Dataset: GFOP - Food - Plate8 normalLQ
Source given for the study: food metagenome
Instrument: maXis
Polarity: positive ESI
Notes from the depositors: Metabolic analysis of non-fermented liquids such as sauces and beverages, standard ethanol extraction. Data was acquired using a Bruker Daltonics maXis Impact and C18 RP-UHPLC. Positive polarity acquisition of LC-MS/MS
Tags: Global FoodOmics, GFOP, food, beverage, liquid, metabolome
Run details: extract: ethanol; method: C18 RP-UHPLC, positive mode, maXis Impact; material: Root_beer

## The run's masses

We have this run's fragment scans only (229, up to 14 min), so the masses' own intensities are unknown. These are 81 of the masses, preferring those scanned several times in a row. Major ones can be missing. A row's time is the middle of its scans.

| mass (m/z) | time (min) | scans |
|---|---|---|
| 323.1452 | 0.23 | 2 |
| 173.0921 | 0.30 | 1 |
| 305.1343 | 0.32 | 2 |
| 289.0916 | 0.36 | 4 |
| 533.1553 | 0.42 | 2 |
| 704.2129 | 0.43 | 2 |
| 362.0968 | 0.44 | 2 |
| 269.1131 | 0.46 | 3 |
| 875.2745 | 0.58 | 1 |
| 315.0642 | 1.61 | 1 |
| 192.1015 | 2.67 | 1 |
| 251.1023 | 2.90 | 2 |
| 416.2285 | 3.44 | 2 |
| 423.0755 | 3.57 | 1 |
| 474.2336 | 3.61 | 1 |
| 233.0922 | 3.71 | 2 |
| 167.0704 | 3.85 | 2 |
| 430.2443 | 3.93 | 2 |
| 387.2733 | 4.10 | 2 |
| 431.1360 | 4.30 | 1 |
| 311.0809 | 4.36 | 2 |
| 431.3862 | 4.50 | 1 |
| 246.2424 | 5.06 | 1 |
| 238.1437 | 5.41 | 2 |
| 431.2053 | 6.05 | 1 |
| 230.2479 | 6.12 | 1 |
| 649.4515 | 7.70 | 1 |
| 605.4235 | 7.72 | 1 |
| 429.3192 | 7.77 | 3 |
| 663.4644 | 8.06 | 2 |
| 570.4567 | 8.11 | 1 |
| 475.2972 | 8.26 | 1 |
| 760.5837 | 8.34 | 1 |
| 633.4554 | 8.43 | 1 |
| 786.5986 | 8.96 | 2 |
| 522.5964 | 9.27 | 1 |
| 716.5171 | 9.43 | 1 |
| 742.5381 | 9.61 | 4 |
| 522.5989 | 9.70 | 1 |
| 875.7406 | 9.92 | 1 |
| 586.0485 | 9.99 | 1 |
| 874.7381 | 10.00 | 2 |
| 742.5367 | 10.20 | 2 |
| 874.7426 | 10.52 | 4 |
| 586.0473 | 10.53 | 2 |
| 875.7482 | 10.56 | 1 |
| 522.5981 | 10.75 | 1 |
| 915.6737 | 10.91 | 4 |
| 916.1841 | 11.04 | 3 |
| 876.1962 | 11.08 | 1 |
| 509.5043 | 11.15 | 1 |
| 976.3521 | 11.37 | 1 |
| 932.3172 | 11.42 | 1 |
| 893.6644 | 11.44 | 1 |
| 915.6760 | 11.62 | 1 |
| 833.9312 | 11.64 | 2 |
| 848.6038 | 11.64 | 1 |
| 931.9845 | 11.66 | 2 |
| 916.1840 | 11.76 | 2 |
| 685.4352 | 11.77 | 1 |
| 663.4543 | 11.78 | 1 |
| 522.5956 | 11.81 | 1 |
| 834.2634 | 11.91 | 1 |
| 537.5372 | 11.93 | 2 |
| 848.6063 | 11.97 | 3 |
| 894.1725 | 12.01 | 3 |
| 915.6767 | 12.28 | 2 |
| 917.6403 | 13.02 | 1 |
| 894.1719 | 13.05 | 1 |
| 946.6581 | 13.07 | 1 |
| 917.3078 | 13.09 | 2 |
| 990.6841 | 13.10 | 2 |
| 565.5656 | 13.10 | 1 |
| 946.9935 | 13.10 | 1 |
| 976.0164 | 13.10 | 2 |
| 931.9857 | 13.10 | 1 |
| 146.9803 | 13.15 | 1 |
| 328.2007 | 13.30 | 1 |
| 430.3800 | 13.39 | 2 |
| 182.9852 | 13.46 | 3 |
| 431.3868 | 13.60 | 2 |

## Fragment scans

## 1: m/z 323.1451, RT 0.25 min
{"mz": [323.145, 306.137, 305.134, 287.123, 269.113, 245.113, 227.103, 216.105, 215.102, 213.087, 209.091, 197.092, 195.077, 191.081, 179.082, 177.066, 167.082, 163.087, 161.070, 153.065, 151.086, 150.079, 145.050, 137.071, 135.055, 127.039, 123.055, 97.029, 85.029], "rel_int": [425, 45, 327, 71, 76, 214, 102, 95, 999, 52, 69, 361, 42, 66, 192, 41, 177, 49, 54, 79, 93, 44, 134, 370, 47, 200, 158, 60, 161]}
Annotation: C12H23N2O8+; most likely C12H22N2O8 as [M+H]+. No structure assigned.
Fragment ions: 85.029 C4H5O2+; 97.029 C5H5O2+; 123.055 C6H7N2O+; 127.039 C6H7O3+; 135.055 C7H7N2O+; 137.071 C7H9N2O+; 145.050 C6H9O4+; 151.086 C8H11N2O+; 153.065 C7H9N2O2+; 161.070 C9H9N2O+; 163.087 C9H11N2O+; 167.082 C8H11N2O2+; 177.066 C9H9N2O2+; 179.082 C9H11N2O2+; 191.081 C10H11N2O2+; 195.077 C9H11N2O3+; 197.092 C9H13N2O3+; 209.091 C10H13N2O3+; 213.087 C9H13N2O4+; 215.102 C9H15N2O4+; 227.103 C10H15N2O4+; 245.113 C10H17N2O5+ loss of C2H6O3; 269.113 C12H17N2O5+ loss of 3 H2O; 287.123 C12H19N2O6+ loss of 2 H2O; 305.134 C12H21N2O7+ loss of H2O; 323.145 C12H23N2O8+ precursor

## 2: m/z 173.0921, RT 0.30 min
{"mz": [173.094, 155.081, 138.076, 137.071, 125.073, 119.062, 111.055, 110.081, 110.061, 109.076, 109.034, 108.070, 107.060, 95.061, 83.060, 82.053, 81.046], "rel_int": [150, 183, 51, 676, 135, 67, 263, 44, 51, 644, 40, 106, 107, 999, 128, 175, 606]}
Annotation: [M+H]+ of C7H12N2O3; best candidate, uncertain: 4-(1H-imidazol-5-yl)butane-1,2,3-triol, OCC(O)C(O)Cc1cnc[nH]1.
Fragment ions: 83.060 C4H7N2+ loss of C3H6O3; 95.061 C5H7N2+ loss of C2H6O3; 107.060 C6H7N2+; 109.076 C6H9N2+ loss of CH2O2 + H2O; 111.055 C5H7N2O+ loss of C2H6O2; 137.071 C7H9N2O+ loss of 2 H2O; 155.081 C7H11N2O2+ loss of H2O; 173.094 C7H13N2O3+ precursor
Possible structures for C7H12N2O3 [M+H]+ (probability): 0.63 4-(1H-imidazol-5-yl)butane-1,2,3-triol, OCC(O)C(O)Cc1cnc[nH]1; 0.37 none of these

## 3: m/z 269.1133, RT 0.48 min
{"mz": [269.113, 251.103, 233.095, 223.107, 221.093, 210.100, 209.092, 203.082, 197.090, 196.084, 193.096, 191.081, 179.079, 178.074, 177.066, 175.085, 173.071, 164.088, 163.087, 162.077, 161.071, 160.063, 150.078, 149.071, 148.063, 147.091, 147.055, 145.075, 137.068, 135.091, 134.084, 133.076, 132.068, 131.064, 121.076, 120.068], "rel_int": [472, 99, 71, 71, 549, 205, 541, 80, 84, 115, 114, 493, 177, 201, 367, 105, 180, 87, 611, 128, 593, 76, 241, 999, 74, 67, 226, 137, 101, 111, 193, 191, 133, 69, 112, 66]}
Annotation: C12H17N2O5+; most likely C12H16N2O5 as [M+H]+. No structure assigned.
Fragment ions: 121.076 C7H9N2+; 132.068 C8H8N2+•; 133.076 C8H9N2+; 134.084 C8H10N2+•; 135.091 C8H11N2+; 147.055 C8H7N2O+; 147.091 C9H11N2+; 149.071 C8H9N2O+; 150.078 C8H10N2O+•; 161.071 C9H9N2O+; 163.087 C9H11N2O+; 173.071 C10H9N2O+; 177.066 C9H9N2O2+ loss of C3H8O3; 178.074 C9H10N2O2+•; 191.081 C10H11N2O2+ loss of C2H6O3; 193.096 C10H13N2O2+ loss of C2H4O3; 196.084 C9H12N2O3+•; 203.082 C11H11N2O2+; 209.092 C10H13N2O3+ loss of C2H4O2; 210.100 C10H14N2O3+•; 221.093 C11H13N2O3+ loss of CH4O2; 223.107 C11H15N2O3+ loss of CH2O2; 251.103 C12H15N2O4+ loss of H2O; 269.113 C12H17N2O5+ precursor
Possible structures for C12H16N2O5 [M+H]+ (probability): 0.06 OCC1Cc2nc3c(nc2CO1)COC(CO)C3O (in silico); 0.04 OCC1Cc2nc3c(nc2CO1)C(O)C(CO)OC3 (in silico); 0.03 OCC1OCCc2nc3c(nc21)COC(CO)C3O (in silico); 0.87 none of these

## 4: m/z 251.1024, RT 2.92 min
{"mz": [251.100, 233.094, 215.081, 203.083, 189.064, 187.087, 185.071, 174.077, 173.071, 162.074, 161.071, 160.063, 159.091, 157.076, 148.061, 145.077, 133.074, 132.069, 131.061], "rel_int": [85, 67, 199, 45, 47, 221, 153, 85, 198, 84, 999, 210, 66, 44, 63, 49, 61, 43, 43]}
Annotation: C12H15N2O4+; most likely C12H14N2O4 as [M+H]+. No structure assigned.
Fragment ions: 145.077 C9H9N2+; 157.076 C10H9N2+ loss of C2H6O4; 159.091 C10H11N2+ loss of C2H4O4; 160.063 C9H8N2O+•; 161.071 C9H9N2O+ loss of C3H6O3; 173.071 C10H9N2O+ loss of C2H6O3; 185.071 C11H9N2O+; 187.087 C11H11N2O+ loss of CH2O2 + H2O; 215.081 C12H11N2O2+ loss of 2 H2O; 251.100 C12H15N2O4+ precursor
Possible structures for C12H14N2O4 [M+H]+ (probability): 0.19 2-(furan-2-yl)-5-(2S,3S,4-trihydroxybutyl)pyrazine, OCC(O)C(O)Cc1cnc(-c2ccco2)cn1; 0.12 OCC(O)C(O)C(O)c1cnc2ccccc2n1; 0.09 2-(furan-2-yl)-6-(2S,3S,4-trihydroxybutyl)pyrazine, OCC(O)C(O)Cc1cncc(-c2ccco2)n1; 0.60 none of these

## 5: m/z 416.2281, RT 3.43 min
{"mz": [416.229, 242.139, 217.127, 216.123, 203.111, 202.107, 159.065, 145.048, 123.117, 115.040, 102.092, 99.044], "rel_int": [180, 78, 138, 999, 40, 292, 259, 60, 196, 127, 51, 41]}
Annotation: C20H34NO8+; most likely C20H33NO8 as [M+H]+. No structure assigned.
Fragment ions: 99.044 C5H7O2+; 115.040 C5H7O3+; 123.117 C9H15+; 159.065 C7H11O4+; 202.107 C9H16NO4+; 216.123 C10H18NO4+; 242.139 C12H20NO4+; 416.229 C20H34NO8+ precursor
Possible structures for C20H33NO8 [M+H]+ (probability): 0.17 COC(=O)CCC(=O)OCCN1C(C)(C)CC(OC(=O)CCC(=O)O)CC1(C)C (in silico); 0.83 none of these

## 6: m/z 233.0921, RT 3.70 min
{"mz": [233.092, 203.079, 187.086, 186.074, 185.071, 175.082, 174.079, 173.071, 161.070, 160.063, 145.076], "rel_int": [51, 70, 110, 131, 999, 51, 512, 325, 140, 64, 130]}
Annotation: C12H13N2O3+; most likely C12H12N2O3 as [M+H]+. No structure assigned.
Fragment ions: 145.076 C9H9N2+ loss of C3H4O3; 161.070 C9H9N2O+ loss of C3H4O2; 173.071 C10H9N2O+ loss of C2H4O2; 174.079 C10H10N2O+•; 185.071 C11H9N2O+ loss of CH4O2; 187.086 C11H11N2O+ loss of CH2O2; 233.092 C12H13N2O3+ precursor

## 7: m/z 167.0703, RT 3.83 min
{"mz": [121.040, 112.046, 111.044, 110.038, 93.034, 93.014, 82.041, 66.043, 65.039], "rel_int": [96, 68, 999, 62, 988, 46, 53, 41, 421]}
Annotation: [M+H]+, C9H10O3, CCOc1cc(C=O)ccc1O, 3-Ethoxy-4-hydroxybenzaldehyde [level 2].
Fragment ions: 65.039 C5H5+; 93.034 C6H5O+ loss of C3H6O2; 111.044 C6H7O2+ loss of C3H4O

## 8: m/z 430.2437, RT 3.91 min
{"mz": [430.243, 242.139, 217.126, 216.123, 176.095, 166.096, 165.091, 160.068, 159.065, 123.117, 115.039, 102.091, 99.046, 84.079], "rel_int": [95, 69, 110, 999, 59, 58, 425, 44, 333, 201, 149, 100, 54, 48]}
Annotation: [M+H]+ of C21H35NO8, probably COC(=O)CCC(=O)OCCN1C(C)(C)CC(OC(=O)CCC(=O)OC)CC1(C)C. Likely class: Carboxylic acids and derivatives.
Fragment ions: 102.091 C5H12NO+; 115.039 C5H7O3+ (*C(=O)CCC(=O)OC); 123.117 C9H15+; 159.065 C7H11O4+ (*CCOC(=O)CCC(=O)OC); 165.091 C10H13O2+; 216.123 C10H18NO4+; 242.139 C12H20NO4+; 430.243 C21H36NO8+ precursor
Possible structures for C21H35NO8 [M+H]+ (probability): 0.77 COC(=O)CCC(=O)OCCN1C(C)(C)CC(OC(=O)CCC(=O)OC)CC1(C)C; 0.23 none of these

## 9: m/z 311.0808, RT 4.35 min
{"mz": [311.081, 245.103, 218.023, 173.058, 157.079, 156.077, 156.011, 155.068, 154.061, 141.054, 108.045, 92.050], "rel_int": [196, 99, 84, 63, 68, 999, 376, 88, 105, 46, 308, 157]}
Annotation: [M+H]+ of C12H14N4O4S, probably Sulfadimethoxine, COc1cc(NS(=O)(=O)c2ccc(N)cc2)nc(OC)n1.
Fragment ions: 92.050 C6H6N+ (*c1ccc(N)cc1); 108.045 C6H6NO+; 141.054 C7H9O3+; 154.061 C6H8N3O2+ (*Nc1cc(OC)nc(OC)n1); 156.011 C6H6NO2S+ (*S(=O)(=O)c1ccc(N)cc1); 156.077 C6H10N3O2+ (*Nc1cc(OC)nc(OC)n1); 218.023 C6H8N3O4S+ (*S(=O)(=O)Nc1cc(OC)nc(OC)n1); 245.103 C12H13N4O2+ loss of H2O2S; 311.081 C12H15N4O4S+ precursor
Possible structures for C12H14N4O4S [M+H]+ (probability): 0.79 Sulfadimethoxine, COc1cc(NS(=O)(=O)c2ccc(N)cc2)nc(OC)n1; 0.09 sulphamoprine, COc1cc(OC)nc(NS(=O)(=O)c2ccc(N)cc2)n1; 0.05 Sulfadoxine, COc1ncnc(NS(=O)(=O)c2ccc(N)cc2)c1OC; 0.07 none of these

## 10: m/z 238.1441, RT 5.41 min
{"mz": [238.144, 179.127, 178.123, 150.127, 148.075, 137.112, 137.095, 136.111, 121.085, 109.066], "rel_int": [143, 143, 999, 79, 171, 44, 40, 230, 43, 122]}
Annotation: C13H20NO3+; most likely C13H19NO3 as [M+H]+. No structure assigned.
Fragment ions: 109.066 C7H9O+; 121.085 C5H13O3+; 137.095 C9H13O+; 148.075 C9H10NO+ loss of C4H10O2; 150.127 C10H16N+ loss of C3H4O3; 178.123 C11H16NO+ loss of C2H4O2; 238.144 C13H20NO3+ precursor

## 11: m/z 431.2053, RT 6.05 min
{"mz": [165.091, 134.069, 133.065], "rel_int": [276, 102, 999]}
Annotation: C24H31O7+; most likely C24H30O7 as [M+H]+. No structure assigned.
Fragment ions: 133.065 C9H9O+; 165.091 C10H13O2+

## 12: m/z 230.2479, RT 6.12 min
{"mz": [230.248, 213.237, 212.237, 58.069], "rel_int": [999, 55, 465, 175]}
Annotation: C14H32NO+; most likely C14H31NO as [M+H]+. No structure assigned.
Fragment ions: 212.237 C14H30N+ loss of H2O; 230.248 C14H32NO+ precursor
Possible structures for C14H31NO [M+H]+ (probability): 0.19 12-(dimethylamino)dodecan-6-ol, CCCCCC(O)CCCCCCN(C)C; 0.09 12-(dimethylamino)dodecan-2-ol, CC(O)CCCCCCCCCCN(C)C; 0.06 CCCCCCCCC(CN(C)C)C(C)O (in silico); 0.03 1-(dimethylamino)dodecan-2-ol, CCCCCCCCCCC(O)CN(C)C; 0.63 none of these

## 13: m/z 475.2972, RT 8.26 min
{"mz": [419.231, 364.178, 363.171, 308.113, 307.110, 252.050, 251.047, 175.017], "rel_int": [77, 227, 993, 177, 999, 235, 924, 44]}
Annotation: C28H44O4P+; most likely C28H43O4P as [M+H]+. No structure assigned.
Fragment ions: 251.047 C12H12O4P+; 307.110 C16H20O4P+; 363.171 C20H28O4P+; 364.178 C20H29O4P+•

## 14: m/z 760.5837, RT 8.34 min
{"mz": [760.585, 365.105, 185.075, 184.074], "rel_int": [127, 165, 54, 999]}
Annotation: C42H83NO8P+; most likely C42H82NO8P as [M+H]+. No structure assigned.
Fragment ions: 184.074 C5H15NO4P+; 760.585 C42H83NO8P+ precursor

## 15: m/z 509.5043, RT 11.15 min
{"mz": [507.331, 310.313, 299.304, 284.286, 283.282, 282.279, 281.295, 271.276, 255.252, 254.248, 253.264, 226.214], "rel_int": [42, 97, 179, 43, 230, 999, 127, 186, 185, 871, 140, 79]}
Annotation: Tentatively N-[2-(tetradecanoylamino)ethyl]hexadecanamide, CCCCCCCCCCCCCCCC(=O)NCCNC(=O)CCCCCCCCCCCCC or a related isomer (C32H64N2O2, [M+H]+).
Fragment ions: 253.264 C16H33N2+; 254.248 C16H32NO+; 281.295 C18H37N2+; 282.279 C18H36NO+; 299.304 C18H39N2O+

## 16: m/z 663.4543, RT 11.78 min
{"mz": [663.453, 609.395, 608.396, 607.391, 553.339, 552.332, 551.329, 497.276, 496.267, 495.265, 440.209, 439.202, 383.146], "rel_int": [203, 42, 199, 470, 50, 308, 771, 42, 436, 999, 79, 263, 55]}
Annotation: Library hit: Tris(2,4-di-tert-butylphenyl)phosphate; C42H63O4P; [M+H]+; CC(C)(C)c1ccc(OP(=O)(Oc2ccc(C(C)(C)C)cc2C(C)(C)C)Oc2ccc(C(C)(C)C)cc2C(C)(C)C)c(C(C)(C)C)c1.
Fragment ions: 439.202 C26H32O4P+; 495.265 C30H40O4P+; 551.329 C34H48O4P+; 607.391 C38H56O4P+ loss of C4H8; 663.453 C42H64O4P+ precursor

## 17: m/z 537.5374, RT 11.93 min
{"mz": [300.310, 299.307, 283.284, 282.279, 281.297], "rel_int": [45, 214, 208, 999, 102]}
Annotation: Tentatively N-[2-(hexadecanoylamino)ethyl]hexadecanamide, CCCCCCCCCCCCCCCC(=O)NCCNC(=O)CCCCCCCCCCCCCCC or a related isomer (C34H68N2O2, [M+H]+).
Fragment ions: 281.297 C18H37N2+; 282.279 C18H36NO+; 299.307 C18H39N2O+

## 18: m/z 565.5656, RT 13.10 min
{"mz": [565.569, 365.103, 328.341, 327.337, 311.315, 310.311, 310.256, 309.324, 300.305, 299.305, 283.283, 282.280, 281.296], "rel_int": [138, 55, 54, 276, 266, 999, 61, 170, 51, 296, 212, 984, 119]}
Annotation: Tentatively N-[2-(hexadecanoylamino)ethyl]octadecanamide, CCCCCCCCCCCCCCCCCC(=O)NCCNC(=O)CCCCCCCCCCCCCCC or a related isomer (C36H72N2O2, [M+H]+).
Fragment ions: 281.296 C18H37N2+; 282.280 C18H36NO+; 299.305 C18H39N2O+; 310.311 C20H40NO+; 327.337 C20H43N2O+; 565.569 C36H73N2O2+ precursor

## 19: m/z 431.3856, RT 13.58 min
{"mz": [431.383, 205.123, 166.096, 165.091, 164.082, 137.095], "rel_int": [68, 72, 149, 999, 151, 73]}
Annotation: alpha-Tocopherol, Cc1c(C)c2c(c(C)c1O)CCC(C)(CCCC(C)CCCC(C)CCCC(C)C)O2 or a close isomer (C29H50O2, [M+H]+).
Fragment ions: 164.082 C10H12O2+•; 165.091 C10H13O2+; 205.123 C13H17O2+

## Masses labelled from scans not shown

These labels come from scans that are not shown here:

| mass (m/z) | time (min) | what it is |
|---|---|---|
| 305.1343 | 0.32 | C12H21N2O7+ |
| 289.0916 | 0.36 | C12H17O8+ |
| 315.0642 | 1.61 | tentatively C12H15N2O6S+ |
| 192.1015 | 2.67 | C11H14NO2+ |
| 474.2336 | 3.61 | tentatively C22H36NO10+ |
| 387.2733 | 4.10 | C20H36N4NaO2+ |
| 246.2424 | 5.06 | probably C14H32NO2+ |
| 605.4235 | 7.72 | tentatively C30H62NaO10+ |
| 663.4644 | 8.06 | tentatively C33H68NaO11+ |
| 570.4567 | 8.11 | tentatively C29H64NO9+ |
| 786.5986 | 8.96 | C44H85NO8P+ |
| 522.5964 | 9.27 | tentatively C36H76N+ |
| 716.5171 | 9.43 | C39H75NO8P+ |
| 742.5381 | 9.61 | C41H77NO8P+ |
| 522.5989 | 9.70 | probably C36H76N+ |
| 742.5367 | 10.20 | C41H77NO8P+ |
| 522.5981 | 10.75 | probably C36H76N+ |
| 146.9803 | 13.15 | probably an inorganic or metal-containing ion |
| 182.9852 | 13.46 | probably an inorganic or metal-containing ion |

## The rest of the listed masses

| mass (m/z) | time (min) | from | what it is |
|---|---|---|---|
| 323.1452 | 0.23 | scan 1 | probably C12H22N2O8 [M+H]+ |
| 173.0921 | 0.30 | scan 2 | tentatively 4-(1H-imidazol-5-yl)butane-1,2,3-triol, C7H12N2O3 [M+H]+ |
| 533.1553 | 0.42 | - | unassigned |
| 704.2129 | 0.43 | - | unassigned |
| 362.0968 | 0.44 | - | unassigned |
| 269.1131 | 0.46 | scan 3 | probably C12H16N2O5 [M+H]+ |
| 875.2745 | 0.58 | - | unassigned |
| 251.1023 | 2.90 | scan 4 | probably C12H14N2O4 [M+H]+ |
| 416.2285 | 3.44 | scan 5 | probably C20H33NO8 [M+H]+ |
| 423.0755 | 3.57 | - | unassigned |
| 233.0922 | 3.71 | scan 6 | probably C12H12N2O3 [M+H]+ |
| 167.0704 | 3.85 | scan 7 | putatively 3-Ethoxy-4-hydroxybenzaldehyde, C9H10O3 [M+H]+ |
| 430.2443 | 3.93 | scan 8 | likely COC(=O)CCC(=O)OCCN1C(C)(C)CC(OC(=O)CCC(=O)OC)CC1(C)C, C21H35NO8 [M+H]+, usually a lab contaminant |
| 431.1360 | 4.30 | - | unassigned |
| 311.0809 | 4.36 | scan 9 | likely Sulfadimethoxine, C12H14N4O4S [M+H]+, often an added standard |
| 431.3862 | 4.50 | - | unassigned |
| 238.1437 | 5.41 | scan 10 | probably C13H19NO3 [M+H]+ |
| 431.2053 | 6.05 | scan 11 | probably C24H30O7 [M+H]+ |
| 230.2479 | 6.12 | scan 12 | probably C14H31NO [M+H]+ |
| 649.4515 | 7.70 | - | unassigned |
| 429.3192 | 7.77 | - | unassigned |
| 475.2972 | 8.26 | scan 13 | probably C28H43O4P [M+H]+ |
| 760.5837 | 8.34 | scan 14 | probably C42H82NO8P [M+H]+ |
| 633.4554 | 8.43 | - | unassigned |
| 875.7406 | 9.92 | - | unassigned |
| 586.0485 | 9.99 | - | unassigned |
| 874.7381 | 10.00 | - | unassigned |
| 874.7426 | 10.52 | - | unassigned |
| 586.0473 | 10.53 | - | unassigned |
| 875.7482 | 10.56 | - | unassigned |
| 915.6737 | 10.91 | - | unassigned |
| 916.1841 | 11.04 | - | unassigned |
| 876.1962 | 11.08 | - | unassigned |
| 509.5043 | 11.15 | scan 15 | tentatively N-[2-(tetradecanoylamino)ethyl]hexadecanamide or an isomer, C32H64N2O2 [M+H]+, usually a lab contaminant |
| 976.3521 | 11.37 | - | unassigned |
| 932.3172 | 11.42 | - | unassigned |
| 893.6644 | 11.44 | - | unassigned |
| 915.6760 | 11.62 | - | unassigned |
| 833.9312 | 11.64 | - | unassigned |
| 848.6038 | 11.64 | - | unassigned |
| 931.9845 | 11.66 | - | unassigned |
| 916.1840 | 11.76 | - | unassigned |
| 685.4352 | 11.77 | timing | probably [M+Na]+ of the molecule that gives 663.4543 (putatively Tris(2,4-di-tert-butylphenyl)phosphate), usually a lab contaminant |
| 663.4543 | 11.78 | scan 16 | putatively Tris(2,4-di-tert-butylphenyl)phosphate, C42H63O4P [M+H]+, usually a lab contaminant |
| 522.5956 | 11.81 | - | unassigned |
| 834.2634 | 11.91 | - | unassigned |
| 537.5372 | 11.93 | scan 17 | tentatively N-[2-(hexadecanoylamino)ethyl]hexadecanamide or an isomer, C34H68N2O2 [M+H]+, usually a lab contaminant |
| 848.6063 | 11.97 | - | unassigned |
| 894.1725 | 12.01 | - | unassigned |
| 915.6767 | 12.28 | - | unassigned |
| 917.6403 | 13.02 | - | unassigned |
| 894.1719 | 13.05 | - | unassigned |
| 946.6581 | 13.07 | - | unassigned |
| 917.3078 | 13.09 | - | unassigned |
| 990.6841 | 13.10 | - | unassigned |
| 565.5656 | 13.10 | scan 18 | tentatively N-[2-(hexadecanoylamino)ethyl]octadecanamide or an isomer, C36H72N2O2 [M+H]+, usually a lab contaminant |
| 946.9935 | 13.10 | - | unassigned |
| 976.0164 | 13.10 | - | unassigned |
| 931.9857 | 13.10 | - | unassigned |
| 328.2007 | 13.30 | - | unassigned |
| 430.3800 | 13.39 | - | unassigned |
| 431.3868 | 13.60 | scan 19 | alpha-Tocopherol or an isomer, C29H50O2 [M+H]+ |

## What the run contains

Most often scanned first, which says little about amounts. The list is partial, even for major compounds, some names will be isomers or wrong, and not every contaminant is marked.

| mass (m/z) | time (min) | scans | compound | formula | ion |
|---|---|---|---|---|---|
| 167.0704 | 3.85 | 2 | putatively 3-Ethoxy-4-hydroxybenzaldehyde | C9H10O3 | [M+H]+ |
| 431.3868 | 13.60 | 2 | alpha-Tocopherol or an isomer | C29H50O2 | [M+H]+ |
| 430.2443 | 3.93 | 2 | likely COC(=O)CCC(=O)OCCN1C(C)(C)CC(OC(=O)CCC(=O)OC)CC1(C)C, usually a lab contaminant | C21H35NO8 | [M+H]+ |
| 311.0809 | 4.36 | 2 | likely Sulfadimethoxine, often an added standard | C12H14N4O4S | [M+H]+ |
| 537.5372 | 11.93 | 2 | tentatively N-[2-(hexadecanoylamino)ethyl]hexadecanamide or an isomer, usually a lab contaminant | C34H68N2O2 | [M+H]+ |
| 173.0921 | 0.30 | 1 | tentatively 4-(1H-imidazol-5-yl)butane-1,2,3-triol | C7H12N2O3 | [M+H]+ |
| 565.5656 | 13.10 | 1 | tentatively N-[2-(hexadecanoylamino)ethyl]octadecanamide or an isomer, usually a lab contaminant | C36H72N2O2 | [M+H]+ |
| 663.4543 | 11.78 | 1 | putatively Tris(2,4-di-tert-butylphenyl)phosphate, usually a lab contaminant | C42H63O4P | [M+H]+ |
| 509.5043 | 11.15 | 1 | tentatively N-[2-(tetradecanoylamino)ethyl]hexadecanamide or an isomer, usually a lab contaminant | C32H64N2O2 | [M+H]+ |